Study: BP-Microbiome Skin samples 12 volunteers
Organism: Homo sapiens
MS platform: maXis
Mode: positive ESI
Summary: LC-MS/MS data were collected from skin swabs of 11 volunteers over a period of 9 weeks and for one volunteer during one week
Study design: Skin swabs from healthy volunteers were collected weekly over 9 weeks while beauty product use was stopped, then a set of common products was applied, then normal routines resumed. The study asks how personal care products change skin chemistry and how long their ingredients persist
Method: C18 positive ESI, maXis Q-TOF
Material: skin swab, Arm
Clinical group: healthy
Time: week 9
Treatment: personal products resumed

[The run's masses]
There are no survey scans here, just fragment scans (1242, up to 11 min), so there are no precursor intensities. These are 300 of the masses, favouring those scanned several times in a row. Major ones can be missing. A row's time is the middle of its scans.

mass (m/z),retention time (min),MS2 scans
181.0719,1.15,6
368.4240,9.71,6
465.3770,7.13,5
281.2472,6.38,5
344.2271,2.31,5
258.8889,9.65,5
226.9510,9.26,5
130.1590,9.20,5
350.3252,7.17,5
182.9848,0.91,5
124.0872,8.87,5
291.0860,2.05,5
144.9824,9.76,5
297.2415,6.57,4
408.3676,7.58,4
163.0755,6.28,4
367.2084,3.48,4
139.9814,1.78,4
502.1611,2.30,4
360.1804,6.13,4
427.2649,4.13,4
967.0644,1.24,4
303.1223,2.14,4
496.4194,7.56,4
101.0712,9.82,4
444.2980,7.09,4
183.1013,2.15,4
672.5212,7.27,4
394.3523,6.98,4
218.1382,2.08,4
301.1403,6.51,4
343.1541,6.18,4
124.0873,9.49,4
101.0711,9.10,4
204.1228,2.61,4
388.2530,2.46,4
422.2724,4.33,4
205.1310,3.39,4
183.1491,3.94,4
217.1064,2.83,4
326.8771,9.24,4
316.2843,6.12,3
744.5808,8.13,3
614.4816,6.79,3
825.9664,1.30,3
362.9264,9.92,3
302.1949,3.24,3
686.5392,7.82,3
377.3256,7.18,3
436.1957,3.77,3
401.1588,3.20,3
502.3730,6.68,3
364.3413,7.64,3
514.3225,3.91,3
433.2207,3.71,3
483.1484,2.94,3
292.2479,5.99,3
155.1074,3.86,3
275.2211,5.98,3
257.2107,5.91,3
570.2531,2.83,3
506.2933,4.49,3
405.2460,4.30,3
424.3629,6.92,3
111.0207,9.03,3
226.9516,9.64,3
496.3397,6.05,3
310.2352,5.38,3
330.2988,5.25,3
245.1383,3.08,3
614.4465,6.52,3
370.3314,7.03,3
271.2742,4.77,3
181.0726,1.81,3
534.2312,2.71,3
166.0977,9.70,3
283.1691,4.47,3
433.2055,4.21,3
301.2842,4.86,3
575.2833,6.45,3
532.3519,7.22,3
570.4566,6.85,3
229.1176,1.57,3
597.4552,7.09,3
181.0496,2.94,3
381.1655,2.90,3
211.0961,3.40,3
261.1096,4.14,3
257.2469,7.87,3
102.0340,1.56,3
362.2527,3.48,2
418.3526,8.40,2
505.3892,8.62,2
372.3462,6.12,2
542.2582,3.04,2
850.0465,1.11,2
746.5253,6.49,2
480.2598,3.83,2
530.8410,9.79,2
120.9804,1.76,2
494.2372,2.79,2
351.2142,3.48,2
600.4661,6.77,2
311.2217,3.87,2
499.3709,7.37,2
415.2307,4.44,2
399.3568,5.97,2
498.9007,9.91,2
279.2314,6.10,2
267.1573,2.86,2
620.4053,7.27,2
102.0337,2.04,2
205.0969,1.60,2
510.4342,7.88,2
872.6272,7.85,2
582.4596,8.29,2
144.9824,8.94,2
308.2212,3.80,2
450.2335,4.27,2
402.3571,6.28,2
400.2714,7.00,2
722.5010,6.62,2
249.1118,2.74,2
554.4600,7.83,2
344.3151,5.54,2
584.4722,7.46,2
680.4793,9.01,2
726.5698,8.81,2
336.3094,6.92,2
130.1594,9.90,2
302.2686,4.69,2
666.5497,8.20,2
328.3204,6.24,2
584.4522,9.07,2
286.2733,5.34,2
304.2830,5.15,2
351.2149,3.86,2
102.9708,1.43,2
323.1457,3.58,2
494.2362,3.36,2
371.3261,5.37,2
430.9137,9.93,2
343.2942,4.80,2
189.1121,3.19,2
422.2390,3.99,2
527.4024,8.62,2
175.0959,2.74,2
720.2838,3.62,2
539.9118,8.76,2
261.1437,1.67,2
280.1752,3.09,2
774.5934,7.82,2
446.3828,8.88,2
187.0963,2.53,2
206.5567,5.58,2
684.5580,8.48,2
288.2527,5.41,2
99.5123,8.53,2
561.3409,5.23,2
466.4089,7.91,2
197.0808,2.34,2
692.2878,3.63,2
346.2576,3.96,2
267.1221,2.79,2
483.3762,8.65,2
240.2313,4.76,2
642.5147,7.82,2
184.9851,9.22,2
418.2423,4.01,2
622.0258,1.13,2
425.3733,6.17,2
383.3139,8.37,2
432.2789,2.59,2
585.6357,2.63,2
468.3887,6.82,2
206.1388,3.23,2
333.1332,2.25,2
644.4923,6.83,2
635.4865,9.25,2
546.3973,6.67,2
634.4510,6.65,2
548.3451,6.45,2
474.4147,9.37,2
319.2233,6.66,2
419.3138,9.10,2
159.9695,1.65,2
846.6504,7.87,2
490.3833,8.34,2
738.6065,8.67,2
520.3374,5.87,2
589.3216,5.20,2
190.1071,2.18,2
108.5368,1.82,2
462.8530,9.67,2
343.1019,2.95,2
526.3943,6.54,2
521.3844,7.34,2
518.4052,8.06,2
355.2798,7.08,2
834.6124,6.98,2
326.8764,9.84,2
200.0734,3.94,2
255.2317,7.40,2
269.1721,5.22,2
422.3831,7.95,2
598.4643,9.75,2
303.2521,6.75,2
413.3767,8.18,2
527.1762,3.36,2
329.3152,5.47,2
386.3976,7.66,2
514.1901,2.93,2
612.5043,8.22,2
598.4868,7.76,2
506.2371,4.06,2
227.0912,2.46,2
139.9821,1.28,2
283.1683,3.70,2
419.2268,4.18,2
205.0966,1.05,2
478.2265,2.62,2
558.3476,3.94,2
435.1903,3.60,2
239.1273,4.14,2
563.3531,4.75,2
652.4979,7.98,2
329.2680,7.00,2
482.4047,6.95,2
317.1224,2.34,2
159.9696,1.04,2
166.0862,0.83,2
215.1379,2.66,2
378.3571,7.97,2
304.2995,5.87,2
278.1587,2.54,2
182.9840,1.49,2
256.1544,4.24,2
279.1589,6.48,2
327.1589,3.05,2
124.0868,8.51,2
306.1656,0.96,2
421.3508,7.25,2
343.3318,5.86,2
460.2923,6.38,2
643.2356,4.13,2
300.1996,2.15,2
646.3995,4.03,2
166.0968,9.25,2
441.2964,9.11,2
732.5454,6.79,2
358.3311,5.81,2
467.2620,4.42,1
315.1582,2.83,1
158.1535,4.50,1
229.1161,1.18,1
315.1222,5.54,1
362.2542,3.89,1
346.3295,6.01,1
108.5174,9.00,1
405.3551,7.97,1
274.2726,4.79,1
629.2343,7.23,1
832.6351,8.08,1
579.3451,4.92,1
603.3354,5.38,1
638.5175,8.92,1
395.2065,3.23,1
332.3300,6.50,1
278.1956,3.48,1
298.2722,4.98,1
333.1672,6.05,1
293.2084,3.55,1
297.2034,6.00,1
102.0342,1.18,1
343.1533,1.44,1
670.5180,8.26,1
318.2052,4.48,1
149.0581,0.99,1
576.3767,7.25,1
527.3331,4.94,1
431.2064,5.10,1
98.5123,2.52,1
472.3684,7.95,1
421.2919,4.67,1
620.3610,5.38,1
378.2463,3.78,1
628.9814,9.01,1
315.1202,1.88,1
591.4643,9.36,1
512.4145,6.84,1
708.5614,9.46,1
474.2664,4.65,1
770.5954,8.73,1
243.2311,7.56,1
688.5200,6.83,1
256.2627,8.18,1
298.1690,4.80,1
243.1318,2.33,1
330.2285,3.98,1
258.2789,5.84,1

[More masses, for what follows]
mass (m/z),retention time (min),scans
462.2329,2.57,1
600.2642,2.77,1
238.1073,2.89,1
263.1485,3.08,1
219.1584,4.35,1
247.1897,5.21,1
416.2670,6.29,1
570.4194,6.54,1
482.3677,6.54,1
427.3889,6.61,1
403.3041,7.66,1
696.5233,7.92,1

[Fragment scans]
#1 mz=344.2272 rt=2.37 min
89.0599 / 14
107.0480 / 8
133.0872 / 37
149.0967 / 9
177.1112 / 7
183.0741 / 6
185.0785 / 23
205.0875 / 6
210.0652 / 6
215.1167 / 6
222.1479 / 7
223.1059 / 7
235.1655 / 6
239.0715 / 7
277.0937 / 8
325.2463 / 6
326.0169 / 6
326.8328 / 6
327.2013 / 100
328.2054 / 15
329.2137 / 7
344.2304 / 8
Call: C14H30O8, seen as [M+NH4]+; assigned to heptaethylene glycol, OCCOCCOCCOCCOCCOCCOCCO. Class: Organooxygen compounds. This scan alone may not settle the call.
Ranked candidates for C14H30O8 [M+NH4]+:
heptaethylene glycol, OCCOCCOCCOCCOCCOCCOCCO (0.91)
other (0.09)
Peak formulas, by exact mass:
m/z 89.0599 C4H9O2+
m/z 107.0480 C7H7O+
m/z 133.0872 C6H13O3+
m/z 149.0967 C10H13O+
m/z 177.1112 C8H17O4+
m/z 327.2013 C14H31O8+ (loss of NH3)
m/z 344.2304 precursor

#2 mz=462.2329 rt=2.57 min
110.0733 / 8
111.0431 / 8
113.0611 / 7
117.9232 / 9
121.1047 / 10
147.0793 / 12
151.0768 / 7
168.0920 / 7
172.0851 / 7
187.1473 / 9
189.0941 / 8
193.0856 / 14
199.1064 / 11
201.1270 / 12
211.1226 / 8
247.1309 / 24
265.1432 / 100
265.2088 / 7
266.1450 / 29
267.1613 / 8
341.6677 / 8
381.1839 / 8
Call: Tentatively dihydrophaseic acid 4-O-glucoside, CC(C=CC1(O)C2(C)COC1(C)CC(OC1OC(CO)C(O)C(O)C1O)C2)=CC(=O)O or a related isomer (C21H32O10, [M+NH4]+).
Peak formulas, by exact mass:
m/z 111.0431 C6H7O2+
m/z 147.0793 C10H11O+
m/z 187.1473 C14H19+
m/z 193.0856 C11H13O3+
m/z 201.1270 C14H17O+
m/z 247.1309 C15H19O3+
m/z 265.1432 C15H21O4+ (loss of C6H15NO6)

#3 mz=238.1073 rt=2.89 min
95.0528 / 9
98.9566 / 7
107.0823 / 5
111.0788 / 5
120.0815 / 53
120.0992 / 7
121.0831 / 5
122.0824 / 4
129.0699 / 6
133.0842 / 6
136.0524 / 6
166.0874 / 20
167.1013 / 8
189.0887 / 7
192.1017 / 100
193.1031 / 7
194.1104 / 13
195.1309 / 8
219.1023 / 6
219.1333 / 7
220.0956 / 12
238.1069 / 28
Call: Tentatively N-lactoyl-phenylalanine, CC(O)C(=O)NC(Cc1ccccc1)C(=O)O (C12H15NO4, [M+H]+). Class: Carboxylic acids and derivatives. This scan alone may not settle the call.
Ranked candidates for C12H15NO4 [M+H]+:
N-lactoyl-phenylalanine, CC(O)C(=O)NC(Cc1ccccc1)C(=O)O (0.58)
other (0.42)
Peak formulas, by exact mass:
m/z 120.0815 C8H10N+ (loss of C4H6O4)
m/z 122.0824 C4H12NO3+ (loss of C8H4O)
m/z 129.0699 C10H9+ (loss of C2H7NO4)
m/z 166.0874 C9H12NO2+ (loss of C3H4O2)
m/z 192.1017 C11H14NO2+ (loss of CH2O2)
m/z 220.0956 C12H14NO3+ (loss of H2O)
m/z 238.1069 precursor

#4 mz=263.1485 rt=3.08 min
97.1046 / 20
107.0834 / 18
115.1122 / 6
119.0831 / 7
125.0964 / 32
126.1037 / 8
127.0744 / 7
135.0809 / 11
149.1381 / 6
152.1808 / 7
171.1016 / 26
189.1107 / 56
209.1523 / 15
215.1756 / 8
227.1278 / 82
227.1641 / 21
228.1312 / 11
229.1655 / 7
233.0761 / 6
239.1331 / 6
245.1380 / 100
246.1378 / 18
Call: Tentatively the lipid MG 9:1;O2 (C12H22O6, [M+H]+).
Peak formulas, by exact mass:
m/z 115.1122 C7H15O+ (loss of C5H8O5)
m/z 125.0964 C8H13O+ (loss of C4H10O5)
m/z 127.0744 C7H11O2+ (loss of C5H12O4)
m/z 135.0809 C9H11O+
m/z 171.1016 C9H15O3+ (loss of C3H8O3)
m/z 189.1107 C9H17O4+ (loss of C3H6O2)
m/z 227.1278 C12H19O4+ (loss of 2 H2O)
m/z 245.1380 C12H21O5+ (loss of H2O)

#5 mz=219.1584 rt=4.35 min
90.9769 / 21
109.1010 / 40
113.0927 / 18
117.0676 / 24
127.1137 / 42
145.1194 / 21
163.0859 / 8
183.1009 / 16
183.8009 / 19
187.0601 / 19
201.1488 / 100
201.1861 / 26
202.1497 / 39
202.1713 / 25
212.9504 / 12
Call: Tentatively the lipid MG 8:0 (C11H22O4, [M+H]+). Much of the strong signal is not assigned to this ion.

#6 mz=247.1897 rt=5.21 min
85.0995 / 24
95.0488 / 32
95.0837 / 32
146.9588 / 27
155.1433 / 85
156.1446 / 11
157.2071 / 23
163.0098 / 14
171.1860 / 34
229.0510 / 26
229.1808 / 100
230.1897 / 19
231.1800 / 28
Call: [M+H]+ of MG 10:0, C13H26O4.

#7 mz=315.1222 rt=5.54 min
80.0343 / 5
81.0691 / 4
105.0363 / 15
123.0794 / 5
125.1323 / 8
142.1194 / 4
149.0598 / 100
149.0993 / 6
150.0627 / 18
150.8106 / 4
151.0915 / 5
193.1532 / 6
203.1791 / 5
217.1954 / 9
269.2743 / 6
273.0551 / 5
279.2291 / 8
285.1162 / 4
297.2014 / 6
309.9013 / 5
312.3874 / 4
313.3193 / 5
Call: Tentatively Diethylene glycol dibenzoate, O=C(OCCOCCOC(=O)c1ccccc1)c1ccccc1 or a related isomer (C18H18O5, [M+H]+).
Ranked candidates for C18H18O5 [M+H]+:
Diethylene glycol dibenzoate, O=C(OCCOCCOC(=O)c1ccccc1)c1ccccc1 (0.43)
other (0.57)
Peak formulas, by exact mass:
m/z 81.0691 C6H9+
m/z 123.0794 C8H11O+ (loss of C10H8O4)
m/z 149.0598 C9H9O2+ (loss of C9H10O3)

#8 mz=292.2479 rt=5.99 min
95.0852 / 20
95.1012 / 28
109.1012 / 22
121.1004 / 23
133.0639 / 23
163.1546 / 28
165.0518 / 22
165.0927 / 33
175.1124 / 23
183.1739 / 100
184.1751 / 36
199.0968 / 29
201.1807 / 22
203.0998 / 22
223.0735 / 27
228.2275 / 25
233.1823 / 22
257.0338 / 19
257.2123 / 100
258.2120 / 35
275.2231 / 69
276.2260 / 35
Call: Likely the lipid MG 12:0 (C15H30O4, [M+NH4]+). Much of the strong signal is not assigned to this ion.

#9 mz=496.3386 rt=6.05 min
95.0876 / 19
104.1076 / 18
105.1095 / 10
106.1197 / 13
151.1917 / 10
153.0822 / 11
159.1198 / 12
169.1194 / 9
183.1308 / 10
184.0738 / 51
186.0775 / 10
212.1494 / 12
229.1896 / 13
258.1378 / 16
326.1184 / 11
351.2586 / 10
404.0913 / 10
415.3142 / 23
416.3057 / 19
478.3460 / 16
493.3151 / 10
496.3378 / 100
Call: Level 3: LPC 16:0 | C24H50NO7P | [M+H]+.
Peak formulas, by exact mass:
m/z 104.1076 C5H14NO+
m/z 496.3378 precursor

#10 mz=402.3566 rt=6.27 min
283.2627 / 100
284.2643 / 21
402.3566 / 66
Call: Tentatively 2-hexadecanoyloxyethyl-bis(2-hydroxyethyl)-methylazanium, CCCCCCCCCCCCCCCC(=O)OCC[N+](C)(CCO)CCO or a related isomer (C23H48NO4, [M]+). This scan alone may not settle the call.
Peak formulas, by exact mass:
m/z 283.2627 C18H35O2+ (loss of C5H13NO2)
m/z 402.3566 precursor

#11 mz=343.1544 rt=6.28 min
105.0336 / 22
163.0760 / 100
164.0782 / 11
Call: Tentatively Di(propylene glycol) dibenzoate, CC(COCC(C)OC(=O)c1ccccc1)OC(=O)c1ccccc1 (C20H22O5, [M+H]+). Class: Benzene and substituted derivatives.
Ranked candidates for C20H22O5 [M+H]+:
Di(propylene glycol) dibenzoate, CC(COCC(C)OC(=O)c1ccccc1)OC(=O)c1ccccc1 (0.61)
2-(2-benzoyloxypropoxy)propyl benzoate, CC(COC(=O)c1ccccc1)OCC(C)OC(=O)c1ccccc1 (0.11)
3-(3-benzoyloxypropoxy)propyl benzoate, O=C(OCCCOCCCOC(=O)c1ccccc1)c1ccccc1 (0.10)
2-(1-benzoyloxypropan-2-yloxy)propyl benzoate, CC(COC(=O)c1ccccc1)OC(C)COC(=O)c1ccccc1 (0.09)
other (0.09)
Peak formulas, by exact mass:
m/z 105.0336 C7H5O+
m/z 163.0760 C10H11O2+ (loss of C10H12O3)

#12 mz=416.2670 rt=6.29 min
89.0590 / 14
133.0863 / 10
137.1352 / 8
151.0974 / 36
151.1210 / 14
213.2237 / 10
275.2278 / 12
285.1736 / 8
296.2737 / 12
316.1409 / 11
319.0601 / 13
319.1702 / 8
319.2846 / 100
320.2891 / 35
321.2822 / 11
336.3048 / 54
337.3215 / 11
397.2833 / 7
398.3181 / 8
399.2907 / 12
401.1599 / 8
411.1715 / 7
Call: Tentatively 2-[2-(2-dodecoxyethoxy)ethoxy]ethyl hydrogen sulfate, CCCCCCCCCCCCOCCOCCOCCOS(=O)(=O)O or a related isomer (C18H38O7S, [M+NH4]+). This scan alone may not settle the call.
Peak formulas, by exact mass:
m/z 89.0590 C4H9O2+
m/z 133.0863 C6H13O3+
m/z 151.0974 C6H15O4+
m/z 316.1409 C11H26NO7S+ (loss of C7H16)
m/z 319.2846 C18H39O4+ (loss of H3NO3S)

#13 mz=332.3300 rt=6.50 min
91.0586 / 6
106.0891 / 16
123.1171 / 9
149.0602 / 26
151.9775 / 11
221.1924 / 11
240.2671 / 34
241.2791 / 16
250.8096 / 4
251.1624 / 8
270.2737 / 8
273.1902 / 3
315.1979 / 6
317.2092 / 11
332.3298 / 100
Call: Benzyl-dimethyl-tetradecylammonium, CCCCCCCCCCCCCC[N+](C)(C)Cc1ccccc1 or a close isomer (C23H42N, [M]+).

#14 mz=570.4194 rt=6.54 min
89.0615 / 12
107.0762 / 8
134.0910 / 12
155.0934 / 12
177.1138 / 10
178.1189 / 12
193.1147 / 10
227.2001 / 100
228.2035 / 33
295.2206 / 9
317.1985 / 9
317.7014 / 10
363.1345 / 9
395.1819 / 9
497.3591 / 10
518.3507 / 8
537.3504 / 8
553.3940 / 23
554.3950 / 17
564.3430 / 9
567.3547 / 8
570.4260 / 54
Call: Tentatively CCCCCCCCCCCC(=O)OCCOCCOCCOCCOCCOCCOCCOCCO or a related isomer (C28H56O10, [M+NH4]+).
Peak formulas, by exact mass:
m/z 227.2001 C14H27O2+
m/z 553.3940 C28H57O10+ (loss of NH3)
m/z 570.4260 precursor

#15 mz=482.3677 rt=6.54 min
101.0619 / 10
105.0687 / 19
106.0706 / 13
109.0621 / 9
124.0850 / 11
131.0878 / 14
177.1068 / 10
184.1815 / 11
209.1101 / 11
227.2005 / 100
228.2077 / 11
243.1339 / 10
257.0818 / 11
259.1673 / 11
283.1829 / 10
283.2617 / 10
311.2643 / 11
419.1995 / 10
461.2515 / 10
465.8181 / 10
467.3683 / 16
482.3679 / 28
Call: Likely CCCCCCCCCCCC(=O)OCCOCCOCCOCCOCCOCCO or a close isomer (C24H48O8, [M+NH4]+). Class: Fatty Acyls. This scan alone may not settle the call.
Peak formulas, by exact mass:
m/z 105.0687 C8H9+
m/z 227.2005 C14H27O2+
m/z 259.1673 C17H23O2+
m/z 482.3679 precursor

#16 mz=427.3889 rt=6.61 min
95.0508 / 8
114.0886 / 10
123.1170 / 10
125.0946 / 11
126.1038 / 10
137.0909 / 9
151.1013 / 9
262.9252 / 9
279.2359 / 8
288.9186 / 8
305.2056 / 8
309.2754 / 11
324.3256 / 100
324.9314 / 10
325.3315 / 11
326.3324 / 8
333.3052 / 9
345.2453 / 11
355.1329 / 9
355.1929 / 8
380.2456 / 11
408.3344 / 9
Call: Tentatively carboxymethyl-dimethyl-[3-(octadecanoylamino)propyl]azanium, CCCCCCCCCCCCCCCCCC(=O)NCCC[N+](C)(C)CC(=O)[O-] or a related isomer (C25H50N2O3, [M+H]+). This scan alone may not settle the call.
Peak formulas, by exact mass:
m/z 123.1170 C9H15+
m/z 125.0946 C8H13O+
m/z 137.0909 C4H13N2O3+
m/z 324.3256 C21H42NO+ (loss of C4H9NO2)

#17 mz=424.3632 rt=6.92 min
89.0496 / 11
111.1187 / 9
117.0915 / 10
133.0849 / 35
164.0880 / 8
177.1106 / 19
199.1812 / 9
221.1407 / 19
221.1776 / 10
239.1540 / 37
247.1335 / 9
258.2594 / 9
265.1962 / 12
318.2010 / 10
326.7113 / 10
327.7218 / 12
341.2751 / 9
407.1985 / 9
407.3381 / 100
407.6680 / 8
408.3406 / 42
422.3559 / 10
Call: Likely Laureth-5, CCCCCCCCCCCCOCCOCCOCCOCCOCCO or a close isomer (C22H46O6, [M+NH4]+).
Peak formulas, by exact mass:
m/z 117.0915 C6H13O2+
m/z 407.3381 C22H47O6+ (loss of NH3)

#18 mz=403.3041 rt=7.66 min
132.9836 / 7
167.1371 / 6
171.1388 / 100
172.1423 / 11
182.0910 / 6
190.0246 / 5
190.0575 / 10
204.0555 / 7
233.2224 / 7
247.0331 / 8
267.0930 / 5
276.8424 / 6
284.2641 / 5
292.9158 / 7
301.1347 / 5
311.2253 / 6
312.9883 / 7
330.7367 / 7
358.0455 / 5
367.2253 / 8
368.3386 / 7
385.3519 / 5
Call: Tentatively Triethylene glycol bis(2-ethylhexanoate), CCCCC(CC)C(=O)OCCOCCOCCOC(=O)C(CC)CCCC or a related isomer (C22H42O6, [M+H]+). This scan alone may not settle the call.
Ranked candidates for C22H42O6 [M+H]+:
Triethylene glycol bis(2-ethylhexanoate), CCCCC(CC)C(=O)OCCOCCOCCOC(=O)C(CC)CCCC (0.45)
CCCCC(CC)C(=O)OC(C)OCCOC(C)OC(=O)C(CC)CCCC (0.04)
CCCC(CCC)C(=O)OCCOCCOCCOC(=O)C(CCC)CCC (in silico) (0.03)
other (0.48)
Peak formulas, by exact mass:
m/z 171.1388 C10H19O2+

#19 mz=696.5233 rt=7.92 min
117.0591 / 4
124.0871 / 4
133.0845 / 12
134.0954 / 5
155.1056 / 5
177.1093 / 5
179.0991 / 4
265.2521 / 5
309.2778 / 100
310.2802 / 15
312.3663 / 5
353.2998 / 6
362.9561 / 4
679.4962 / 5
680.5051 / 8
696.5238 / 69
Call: Tentatively CCCCCCCCC=CCCCCCCCC(=O)OCCOCCOCCOCCOCCOCCOCCOCCOCCO or a related isomer (C36H70O11, [M+NH4]+). Class: Fatty Acyls. This scan alone may not settle the call.
Peak formulas, by exact mass:
m/z 133.0845 C6H13O3+
m/z 155.1056 C9H15O2+
m/z 265.2521 C18H33O+
m/z 309.2778 C20H37O2+
m/z 679.4962 C36H71O11+ (loss of NH3)
m/z 696.5238 precursor

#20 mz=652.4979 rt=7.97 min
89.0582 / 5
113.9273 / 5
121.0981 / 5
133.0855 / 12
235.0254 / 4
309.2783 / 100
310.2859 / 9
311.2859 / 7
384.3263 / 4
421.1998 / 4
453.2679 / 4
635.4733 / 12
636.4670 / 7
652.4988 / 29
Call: Tentatively CCCCCCCCC=CCCCCCCCC(=O)OCCOCCOCCOCCOCCOCCOCCOCCO or a related isomer (C34H66O10, [M+NH4]+). Class: Fatty Acyls. This scan alone may not settle the call.
Peak formulas, by exact mass:
m/z 309.2783 C20H37O2+
m/z 453.2679 C21H41O10+ (loss of C13H29N)
m/z 635.4733 C34H67O10+ (loss of NH3)
m/z 636.4670 C33H66NO10+ (loss of CH4)
m/z 652.4988 precursor

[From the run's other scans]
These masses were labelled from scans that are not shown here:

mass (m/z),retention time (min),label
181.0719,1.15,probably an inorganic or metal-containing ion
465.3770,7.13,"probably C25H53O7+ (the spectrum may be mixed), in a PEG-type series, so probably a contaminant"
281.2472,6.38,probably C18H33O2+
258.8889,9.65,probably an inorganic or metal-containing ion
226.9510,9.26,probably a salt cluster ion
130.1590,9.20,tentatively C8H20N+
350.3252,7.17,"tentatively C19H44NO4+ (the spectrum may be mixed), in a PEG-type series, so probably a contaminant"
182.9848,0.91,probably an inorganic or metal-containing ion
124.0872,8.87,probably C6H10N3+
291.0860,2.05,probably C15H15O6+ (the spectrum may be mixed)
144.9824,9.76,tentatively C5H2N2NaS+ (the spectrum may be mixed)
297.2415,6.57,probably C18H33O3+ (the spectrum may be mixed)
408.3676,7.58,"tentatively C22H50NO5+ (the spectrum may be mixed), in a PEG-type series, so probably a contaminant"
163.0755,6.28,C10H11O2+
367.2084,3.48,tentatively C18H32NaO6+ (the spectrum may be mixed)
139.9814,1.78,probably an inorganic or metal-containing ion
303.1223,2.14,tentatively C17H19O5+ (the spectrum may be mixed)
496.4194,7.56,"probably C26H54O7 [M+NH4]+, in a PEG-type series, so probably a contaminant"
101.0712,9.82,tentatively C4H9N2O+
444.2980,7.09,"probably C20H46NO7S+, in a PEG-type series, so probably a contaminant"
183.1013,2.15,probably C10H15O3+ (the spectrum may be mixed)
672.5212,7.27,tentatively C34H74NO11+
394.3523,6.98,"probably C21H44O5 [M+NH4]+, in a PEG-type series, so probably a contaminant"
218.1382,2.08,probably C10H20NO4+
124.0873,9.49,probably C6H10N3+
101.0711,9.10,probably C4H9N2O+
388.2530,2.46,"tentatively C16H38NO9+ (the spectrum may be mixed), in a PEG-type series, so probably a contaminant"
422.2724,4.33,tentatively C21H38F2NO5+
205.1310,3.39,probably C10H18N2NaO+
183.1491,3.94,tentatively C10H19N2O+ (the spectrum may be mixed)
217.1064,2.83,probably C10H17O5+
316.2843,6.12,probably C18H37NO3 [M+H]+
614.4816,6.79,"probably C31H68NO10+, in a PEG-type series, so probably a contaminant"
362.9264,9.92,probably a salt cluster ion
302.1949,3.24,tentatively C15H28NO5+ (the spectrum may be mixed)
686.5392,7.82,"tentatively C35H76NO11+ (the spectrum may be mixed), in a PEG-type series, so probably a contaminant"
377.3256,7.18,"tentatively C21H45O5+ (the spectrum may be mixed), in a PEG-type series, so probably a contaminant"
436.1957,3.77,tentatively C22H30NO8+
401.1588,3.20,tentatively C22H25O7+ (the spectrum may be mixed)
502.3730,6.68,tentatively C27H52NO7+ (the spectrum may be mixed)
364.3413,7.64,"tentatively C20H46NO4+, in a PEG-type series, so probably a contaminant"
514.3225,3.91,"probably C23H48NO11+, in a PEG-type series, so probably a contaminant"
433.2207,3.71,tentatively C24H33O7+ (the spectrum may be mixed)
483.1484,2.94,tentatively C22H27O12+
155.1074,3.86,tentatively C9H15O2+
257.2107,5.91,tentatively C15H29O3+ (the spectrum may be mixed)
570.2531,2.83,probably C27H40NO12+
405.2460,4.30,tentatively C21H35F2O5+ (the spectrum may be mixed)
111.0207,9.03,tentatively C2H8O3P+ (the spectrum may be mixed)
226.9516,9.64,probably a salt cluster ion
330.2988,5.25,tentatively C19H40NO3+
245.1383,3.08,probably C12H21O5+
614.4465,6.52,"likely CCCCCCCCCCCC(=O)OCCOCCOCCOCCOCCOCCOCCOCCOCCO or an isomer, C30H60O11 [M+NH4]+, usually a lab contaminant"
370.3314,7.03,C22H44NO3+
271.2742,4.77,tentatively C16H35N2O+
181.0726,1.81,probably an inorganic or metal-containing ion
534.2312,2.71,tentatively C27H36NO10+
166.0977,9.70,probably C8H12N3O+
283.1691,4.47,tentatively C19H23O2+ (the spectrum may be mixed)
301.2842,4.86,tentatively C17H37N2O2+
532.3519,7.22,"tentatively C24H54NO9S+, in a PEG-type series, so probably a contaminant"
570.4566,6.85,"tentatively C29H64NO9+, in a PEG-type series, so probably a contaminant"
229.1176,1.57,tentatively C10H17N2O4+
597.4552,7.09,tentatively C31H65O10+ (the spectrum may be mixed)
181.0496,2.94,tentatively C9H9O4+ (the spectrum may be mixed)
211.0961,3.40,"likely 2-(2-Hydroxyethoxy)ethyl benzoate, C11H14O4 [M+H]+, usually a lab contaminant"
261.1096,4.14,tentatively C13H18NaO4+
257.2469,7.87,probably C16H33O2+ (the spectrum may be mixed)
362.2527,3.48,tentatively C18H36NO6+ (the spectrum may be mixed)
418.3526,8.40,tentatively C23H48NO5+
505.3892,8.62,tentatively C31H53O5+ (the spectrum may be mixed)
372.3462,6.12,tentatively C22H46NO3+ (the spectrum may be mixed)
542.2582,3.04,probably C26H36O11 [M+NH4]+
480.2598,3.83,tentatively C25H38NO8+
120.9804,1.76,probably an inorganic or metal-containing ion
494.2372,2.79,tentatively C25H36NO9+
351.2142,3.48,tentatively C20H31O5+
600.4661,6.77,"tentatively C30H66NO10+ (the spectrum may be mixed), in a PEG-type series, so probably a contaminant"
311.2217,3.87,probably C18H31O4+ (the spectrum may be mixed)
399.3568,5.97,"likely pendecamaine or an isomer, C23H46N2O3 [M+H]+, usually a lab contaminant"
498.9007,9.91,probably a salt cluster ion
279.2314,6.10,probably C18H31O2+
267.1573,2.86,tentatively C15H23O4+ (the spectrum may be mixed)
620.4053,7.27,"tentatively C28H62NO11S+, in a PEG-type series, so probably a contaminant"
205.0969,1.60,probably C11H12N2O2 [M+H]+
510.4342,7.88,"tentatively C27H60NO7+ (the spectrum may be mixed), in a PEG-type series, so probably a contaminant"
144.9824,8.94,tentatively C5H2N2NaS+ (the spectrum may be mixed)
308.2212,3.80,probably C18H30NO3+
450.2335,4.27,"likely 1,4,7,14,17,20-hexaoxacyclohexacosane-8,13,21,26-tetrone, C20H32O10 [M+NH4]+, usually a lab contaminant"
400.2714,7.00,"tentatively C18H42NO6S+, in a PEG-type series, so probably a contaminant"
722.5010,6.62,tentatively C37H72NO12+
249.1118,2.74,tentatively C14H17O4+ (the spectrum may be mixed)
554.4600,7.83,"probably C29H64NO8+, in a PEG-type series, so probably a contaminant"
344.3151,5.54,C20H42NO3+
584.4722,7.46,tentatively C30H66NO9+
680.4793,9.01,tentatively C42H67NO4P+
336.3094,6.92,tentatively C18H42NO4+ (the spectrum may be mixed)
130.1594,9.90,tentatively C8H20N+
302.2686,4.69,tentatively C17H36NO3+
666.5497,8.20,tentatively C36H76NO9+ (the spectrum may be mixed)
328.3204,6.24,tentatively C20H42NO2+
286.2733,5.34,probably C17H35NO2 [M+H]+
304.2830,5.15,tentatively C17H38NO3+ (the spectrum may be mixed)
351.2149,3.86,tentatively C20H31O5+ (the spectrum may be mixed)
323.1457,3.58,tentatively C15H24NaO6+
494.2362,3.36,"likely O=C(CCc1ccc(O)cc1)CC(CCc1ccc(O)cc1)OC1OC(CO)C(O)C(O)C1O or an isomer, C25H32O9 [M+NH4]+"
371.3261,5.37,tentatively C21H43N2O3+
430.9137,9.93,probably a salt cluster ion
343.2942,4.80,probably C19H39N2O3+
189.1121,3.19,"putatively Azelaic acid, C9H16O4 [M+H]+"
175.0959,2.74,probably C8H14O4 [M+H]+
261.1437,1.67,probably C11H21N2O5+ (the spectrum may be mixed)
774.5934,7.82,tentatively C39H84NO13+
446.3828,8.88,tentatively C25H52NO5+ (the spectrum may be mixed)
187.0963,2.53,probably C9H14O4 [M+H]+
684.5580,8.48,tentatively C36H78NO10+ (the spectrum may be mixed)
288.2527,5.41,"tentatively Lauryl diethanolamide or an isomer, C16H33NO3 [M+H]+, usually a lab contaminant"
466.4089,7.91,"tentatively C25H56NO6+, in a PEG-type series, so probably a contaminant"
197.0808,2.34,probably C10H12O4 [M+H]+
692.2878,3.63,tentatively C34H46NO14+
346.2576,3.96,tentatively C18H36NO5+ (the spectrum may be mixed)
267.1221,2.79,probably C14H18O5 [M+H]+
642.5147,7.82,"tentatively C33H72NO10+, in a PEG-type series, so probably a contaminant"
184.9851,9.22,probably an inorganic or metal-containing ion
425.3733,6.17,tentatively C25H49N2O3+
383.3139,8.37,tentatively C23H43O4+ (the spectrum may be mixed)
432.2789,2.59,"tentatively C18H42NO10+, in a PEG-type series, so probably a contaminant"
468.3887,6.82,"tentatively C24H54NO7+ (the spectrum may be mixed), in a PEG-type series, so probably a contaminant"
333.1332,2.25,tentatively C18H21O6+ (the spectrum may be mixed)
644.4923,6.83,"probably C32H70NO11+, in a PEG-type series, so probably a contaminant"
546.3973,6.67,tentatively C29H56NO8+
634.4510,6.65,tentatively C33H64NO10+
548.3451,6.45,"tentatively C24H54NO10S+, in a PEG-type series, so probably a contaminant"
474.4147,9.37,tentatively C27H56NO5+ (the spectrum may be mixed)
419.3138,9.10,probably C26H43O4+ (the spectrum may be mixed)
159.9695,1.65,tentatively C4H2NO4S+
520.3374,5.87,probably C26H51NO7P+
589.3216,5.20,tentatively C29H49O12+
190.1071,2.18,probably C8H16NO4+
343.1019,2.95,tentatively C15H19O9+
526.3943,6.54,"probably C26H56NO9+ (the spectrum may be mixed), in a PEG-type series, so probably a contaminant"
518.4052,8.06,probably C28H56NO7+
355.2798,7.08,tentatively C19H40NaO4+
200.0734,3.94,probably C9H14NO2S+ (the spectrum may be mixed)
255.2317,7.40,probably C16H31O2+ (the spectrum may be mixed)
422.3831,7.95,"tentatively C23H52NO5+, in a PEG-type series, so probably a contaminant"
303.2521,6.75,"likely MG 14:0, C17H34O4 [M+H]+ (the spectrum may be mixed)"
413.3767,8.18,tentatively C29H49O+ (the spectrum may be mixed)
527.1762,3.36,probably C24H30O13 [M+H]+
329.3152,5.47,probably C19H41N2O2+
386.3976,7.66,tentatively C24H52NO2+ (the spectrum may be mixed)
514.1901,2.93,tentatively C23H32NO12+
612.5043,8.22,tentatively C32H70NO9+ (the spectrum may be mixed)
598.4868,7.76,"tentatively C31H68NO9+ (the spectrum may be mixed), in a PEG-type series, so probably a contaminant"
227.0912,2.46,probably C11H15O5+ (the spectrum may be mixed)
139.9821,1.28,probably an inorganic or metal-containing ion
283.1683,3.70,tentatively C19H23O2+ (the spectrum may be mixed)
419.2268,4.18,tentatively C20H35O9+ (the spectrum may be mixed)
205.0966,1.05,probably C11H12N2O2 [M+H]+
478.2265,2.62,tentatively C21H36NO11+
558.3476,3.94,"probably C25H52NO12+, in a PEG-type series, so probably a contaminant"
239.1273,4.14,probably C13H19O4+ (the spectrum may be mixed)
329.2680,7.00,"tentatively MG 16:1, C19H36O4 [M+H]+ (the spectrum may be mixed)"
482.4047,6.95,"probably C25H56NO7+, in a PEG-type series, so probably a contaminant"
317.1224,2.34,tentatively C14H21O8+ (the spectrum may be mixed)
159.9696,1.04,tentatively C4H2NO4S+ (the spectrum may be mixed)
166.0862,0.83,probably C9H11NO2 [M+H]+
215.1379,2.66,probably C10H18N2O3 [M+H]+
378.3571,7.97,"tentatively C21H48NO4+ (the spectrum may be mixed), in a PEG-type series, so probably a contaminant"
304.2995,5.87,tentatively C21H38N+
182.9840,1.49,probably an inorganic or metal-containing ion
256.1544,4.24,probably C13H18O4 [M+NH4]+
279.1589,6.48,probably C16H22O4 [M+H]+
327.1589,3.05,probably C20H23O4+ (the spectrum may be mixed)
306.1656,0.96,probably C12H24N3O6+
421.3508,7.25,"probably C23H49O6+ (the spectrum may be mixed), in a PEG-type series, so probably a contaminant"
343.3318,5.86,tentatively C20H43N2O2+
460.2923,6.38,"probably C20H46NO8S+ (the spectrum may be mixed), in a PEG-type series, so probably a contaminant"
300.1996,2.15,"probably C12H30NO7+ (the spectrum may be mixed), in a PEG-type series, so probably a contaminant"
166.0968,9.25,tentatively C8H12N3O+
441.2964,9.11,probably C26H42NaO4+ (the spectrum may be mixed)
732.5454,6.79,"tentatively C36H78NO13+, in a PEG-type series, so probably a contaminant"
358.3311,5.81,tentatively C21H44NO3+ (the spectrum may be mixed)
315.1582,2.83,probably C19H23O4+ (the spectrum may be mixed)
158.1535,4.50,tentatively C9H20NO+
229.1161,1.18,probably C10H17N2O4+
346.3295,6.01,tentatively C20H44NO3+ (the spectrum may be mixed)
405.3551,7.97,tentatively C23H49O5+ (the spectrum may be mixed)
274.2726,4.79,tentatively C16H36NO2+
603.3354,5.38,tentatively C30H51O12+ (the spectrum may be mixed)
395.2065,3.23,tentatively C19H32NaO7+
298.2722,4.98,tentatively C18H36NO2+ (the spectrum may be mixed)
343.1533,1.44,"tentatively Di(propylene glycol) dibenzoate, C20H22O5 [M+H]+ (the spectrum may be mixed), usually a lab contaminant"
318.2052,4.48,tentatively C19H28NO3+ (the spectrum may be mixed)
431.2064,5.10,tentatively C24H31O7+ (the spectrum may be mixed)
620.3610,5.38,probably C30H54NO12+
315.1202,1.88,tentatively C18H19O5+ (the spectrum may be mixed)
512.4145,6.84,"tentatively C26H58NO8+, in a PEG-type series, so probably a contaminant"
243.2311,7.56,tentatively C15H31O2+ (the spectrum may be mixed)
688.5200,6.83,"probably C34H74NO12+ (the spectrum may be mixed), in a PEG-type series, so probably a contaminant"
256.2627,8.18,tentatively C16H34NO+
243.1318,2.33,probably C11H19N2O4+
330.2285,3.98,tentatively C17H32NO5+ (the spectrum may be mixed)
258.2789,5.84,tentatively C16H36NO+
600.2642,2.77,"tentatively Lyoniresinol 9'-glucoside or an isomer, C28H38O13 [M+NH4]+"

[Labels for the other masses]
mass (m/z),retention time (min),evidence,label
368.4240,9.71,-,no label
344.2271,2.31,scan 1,"likely heptaethylene glycol, C14H30O8 [M+NH4]+, usually a lab contaminant"
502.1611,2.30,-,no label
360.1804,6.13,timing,"probably [M+NH4]+ of the molecule that gives 343.1541 (tentatively Di(propylene glycol) dibenzoate), usually a lab contaminant"
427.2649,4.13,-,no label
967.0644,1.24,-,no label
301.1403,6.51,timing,probably [M+Na]+ of the molecule that gives 279.1589 (C16H22O4)
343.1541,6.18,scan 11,"tentatively Di(propylene glycol) dibenzoate, C20H22O5 [M+H]+, usually a lab contaminant"
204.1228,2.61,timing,probably [M+NH4]+ of the molecule that gives 187.0963 (C9H14O4)
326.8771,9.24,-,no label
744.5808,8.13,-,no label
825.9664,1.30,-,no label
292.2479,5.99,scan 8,"likely MG 12:0, C15H30O4 [M+NH4]+ (the spectrum may be mixed)"
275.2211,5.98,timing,probably [M+H]+ of the molecule that gives 292.2479 (likely MG 12:0)
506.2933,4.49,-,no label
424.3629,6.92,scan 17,"likely Laureth-5 or an isomer, C22H46O6 [M+NH4]+, usually a lab contaminant"
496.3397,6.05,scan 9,"LPC 16:0, C24H50NO7P [M+H]+"
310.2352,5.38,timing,"probably [M+Na]+ of the molecule that gives 288.2527 (tentatively Lauryl diethanolamide or an isomer), usually a lab contaminant"
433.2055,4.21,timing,"probably [M+H]+ of the molecule that gives 450.2335 (C20H32O10), usually a lab contaminant"
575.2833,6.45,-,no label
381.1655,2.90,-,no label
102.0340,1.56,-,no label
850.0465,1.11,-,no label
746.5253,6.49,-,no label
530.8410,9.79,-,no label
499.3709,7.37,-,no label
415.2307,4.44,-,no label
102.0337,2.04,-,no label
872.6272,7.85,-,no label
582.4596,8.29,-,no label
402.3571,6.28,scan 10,"tentatively 2-hexadecanoyloxyethyl-bis(2-hydroxyethyl)-methylazanium or an isomer, C23H48NO4 [M]+, usually a lab contaminant"
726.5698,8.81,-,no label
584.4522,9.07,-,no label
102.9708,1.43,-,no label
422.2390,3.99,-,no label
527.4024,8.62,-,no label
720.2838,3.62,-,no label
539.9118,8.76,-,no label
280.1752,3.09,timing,probably [M+NH4]+ of the molecule that gives 263.1485 (tentatively MG 9:1;O2)
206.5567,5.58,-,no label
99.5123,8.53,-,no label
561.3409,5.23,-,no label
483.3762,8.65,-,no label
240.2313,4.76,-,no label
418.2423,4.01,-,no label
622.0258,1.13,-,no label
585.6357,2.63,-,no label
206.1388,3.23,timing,probably [M+NH4]+ of the molecule that gives 189.1121 (putatively Azelaic acid)
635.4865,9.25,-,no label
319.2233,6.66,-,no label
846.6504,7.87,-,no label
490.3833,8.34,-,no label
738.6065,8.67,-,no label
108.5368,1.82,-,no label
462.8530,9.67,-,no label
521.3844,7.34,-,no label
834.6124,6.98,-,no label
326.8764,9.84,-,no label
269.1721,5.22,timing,probably [M+Na]+ of the molecule that gives 247.1897 (likely MG 10:0)
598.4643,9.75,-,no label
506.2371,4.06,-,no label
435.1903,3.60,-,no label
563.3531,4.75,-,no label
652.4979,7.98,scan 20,"tentatively CCCCCCCCC=CCCCCCCCC(=O)OCCOCCOCCOCCOCCOCCOCCOCCO or an isomer, C34H66O10 [M+NH4]+, usually a lab contaminant"
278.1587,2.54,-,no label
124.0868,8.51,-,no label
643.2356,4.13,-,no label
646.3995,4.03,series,"probably a PEG-type polymer or detergent, one of a series 44.026 Da apart in neutral mass"
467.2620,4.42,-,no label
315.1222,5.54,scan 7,"tentatively Diethylene glycol dibenzoate or an isomer, C18H18O5 [M+H]+, usually a lab contaminant"
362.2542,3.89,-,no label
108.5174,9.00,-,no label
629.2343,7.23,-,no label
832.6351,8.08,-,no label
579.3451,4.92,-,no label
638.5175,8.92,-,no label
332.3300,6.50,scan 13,"likely Benzyl-dimethyl-tetradecylammonium or an isomer, C23H42N [M]+, usually a lab contaminant"
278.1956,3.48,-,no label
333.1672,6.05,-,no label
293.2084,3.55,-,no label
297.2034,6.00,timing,probably [M+Na]+ of the molecule that gives 292.2479 (likely MG 12:0)
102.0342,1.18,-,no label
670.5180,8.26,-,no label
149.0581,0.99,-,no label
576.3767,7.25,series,"probably a PEG-type polymer or detergent, one of a series 44.026 Da apart in neutral mass"
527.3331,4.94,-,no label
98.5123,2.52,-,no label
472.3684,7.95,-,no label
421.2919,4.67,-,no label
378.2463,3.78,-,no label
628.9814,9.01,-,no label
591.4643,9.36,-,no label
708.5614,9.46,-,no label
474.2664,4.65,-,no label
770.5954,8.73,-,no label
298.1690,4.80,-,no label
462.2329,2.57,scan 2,"tentatively dihydrophaseic acid 4-O-glucoside or an isomer, C21H32O10 [M+NH4]+"
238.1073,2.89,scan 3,"tentatively N-lactoyl-phenylalanine, C12H15NO4 [M+H]+"
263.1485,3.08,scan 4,"tentatively MG 9:1;O2, C12H22O6 [M+H]+"
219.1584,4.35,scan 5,"tentatively MG 8:0, C11H22O4 [M+H]+ (the spectrum may be mixed)"
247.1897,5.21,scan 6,"likely MG 10:0, C13H26O4 [M+H]+"
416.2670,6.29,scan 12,"tentatively 2-[2-(2-dodecoxyethoxy)ethoxy]ethyl hydrogen sulfate or an isomer, C18H38O7S [M+NH4]+, usually a lab contaminant"
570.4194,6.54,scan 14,"tentatively CCCCCCCCCCCC(=O)OCCOCCOCCOCCOCCOCCOCCOCCO or an isomer, C28H56O10 [M+NH4]+, usually a lab contaminant"
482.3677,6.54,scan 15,"likely CCCCCCCCCCCC(=O)OCCOCCOCCOCCOCCOCCO or an isomer, C24H48O8 [M+NH4]+, usually a lab contaminant"
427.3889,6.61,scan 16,"tentatively carboxymethyl-dimethyl-[3-(octadecanoylamino)propyl]azanium or an isomer, C25H50N2O3 [M+H]+, usually a lab contaminant"
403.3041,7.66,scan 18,"tentatively Triethylene glycol bis(2-ethylhexanoate) or an isomer, C22H42O6 [M+H]+, usually a lab contaminant"
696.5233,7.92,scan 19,"tentatively CCCCCCCCC=CCCCCCCCC(=O)OCCOCCOCCOCCOCCOCCOCCOCCOCCO or an isomer, C36H70O11 [M+NH4]+, usually a lab contaminant"

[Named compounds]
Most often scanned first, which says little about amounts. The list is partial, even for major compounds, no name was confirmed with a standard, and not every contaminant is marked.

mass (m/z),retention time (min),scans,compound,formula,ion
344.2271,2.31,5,"likely heptaethylene glycol, usually a lab contaminant",C14H30O8,[M+NH4]+
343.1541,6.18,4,"tentatively Di(propylene glycol) dibenzoate, usually a lab contaminant",C20H22O5,[M+H]+
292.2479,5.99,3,likely MG 12:0 (the spectrum may be mixed),C15H30O4,[M+NH4]+
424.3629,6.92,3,"likely Laureth-5 or an isomer, usually a lab contaminant",C22H46O6,[M+NH4]+
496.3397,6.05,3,LPC 16:0,C24H50NO7P,[M+H]+
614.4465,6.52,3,"likely CCCCCCCCCCCC(=O)OCCOCCOCCOCCOCCOCCOCCOCCOCCO or an isomer, usually a lab contaminant",C30H60O11,[M+NH4]+
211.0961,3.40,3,"likely 2-(2-Hydroxyethoxy)ethyl benzoate, usually a lab contaminant",C11H14O4,[M+H]+
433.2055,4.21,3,"likely 1,4,7,14,17,20-hexaoxacyclohexacosane-8,13,21,26-tetrone, usually a lab contaminant",C20H32O10,probably [M+H]+
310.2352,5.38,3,"tentatively Lauryl diethanolamide or an isomer, usually a lab contaminant",C16H33NO3,probably [M+Na]+
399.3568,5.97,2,"likely pendecamaine or an isomer, usually a lab contaminant",C23H46N2O3,[M+H]+
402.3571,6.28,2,"tentatively 2-hexadecanoyloxyethyl-bis(2-hydroxyethyl)-methylazanium or an isomer, usually a lab contaminant",C23H48NO4,[M]+
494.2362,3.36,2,likely O=C(CCc1ccc(O)cc1)CC(CCc1ccc(O)cc1)OC1OC(CO)C(O)C(O)C1O or an isomer,C25H32O9,[M+NH4]+
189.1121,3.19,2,putatively Azelaic acid,C9H16O4,[M+H]+
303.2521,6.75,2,likely MG 14:0 (the spectrum may be mixed),C17H34O4,[M+H]+
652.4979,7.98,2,"tentatively CCCCCCCCC=CCCCCCCCC(=O)OCCOCCOCCOCCOCCOCCOCCOCCO or an isomer, usually a lab contaminant",C34H66O10,[M+NH4]+
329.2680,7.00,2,tentatively MG 16:1 (the spectrum may be mixed),C19H36O4,[M+H]+
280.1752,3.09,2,tentatively MG 9:1;O2,C12H22O6,probably [M+NH4]+
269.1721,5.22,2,likely MG 10:0,C13H26O4,probably [M+Na]+
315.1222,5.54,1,"tentatively Diethylene glycol dibenzoate or an isomer, usually a lab contaminant",C18H18O5,[M+H]+
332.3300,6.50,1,"likely Benzyl-dimethyl-tetradecylammonium or an isomer, usually a lab contaminant",C23H42N,[M]+
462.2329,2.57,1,tentatively dihydrophaseic acid 4-O-glucoside or an isomer,C21H32O10,[M+NH4]+
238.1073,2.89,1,tentatively N-lactoyl-phenylalanine,C12H15NO4,[M+H]+
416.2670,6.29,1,"tentatively 2-[2-(2-dodecoxyethoxy)ethoxy]ethyl hydrogen sulfate or an isomer, usually a lab contaminant",C18H38O7S,[M+NH4]+
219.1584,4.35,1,tentatively MG 8:0 (the spectrum may be mixed),C11H22O4,[M+H]+
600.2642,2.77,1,tentatively Lyoniresinol 9'-glucoside or an isomer,C28H38O13,[M+NH4]+
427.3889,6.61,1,"tentatively carboxymethyl-dimethyl-[3-(octadecanoylamino)propyl]azanium or an isomer, usually a lab contaminant",C25H50N2O3,[M+H]+
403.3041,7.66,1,"tentatively Triethylene glycol bis(2-ethylhexanoate) or an isomer, usually a lab contaminant",C22H42O6,[M+H]+
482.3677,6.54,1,"likely CCCCCCCCCCCC(=O)OCCOCCOCCOCCOCCOCCO or an isomer, usually a lab contaminant",C24H48O8,[M+NH4]+
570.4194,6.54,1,"tentatively CCCCCCCCCCCC(=O)OCCOCCOCCOCCOCCOCCOCCOCCO or an isomer, usually a lab contaminant",C28H56O10,[M+NH4]+
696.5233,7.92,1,"tentatively CCCCCCCCC=CCCCCCCCC(=O)OCCOCCOCCOCCOCCOCCOCCOCCOCCO or an isomer, usually a lab contaminant",C36H70O11,[M+NH4]+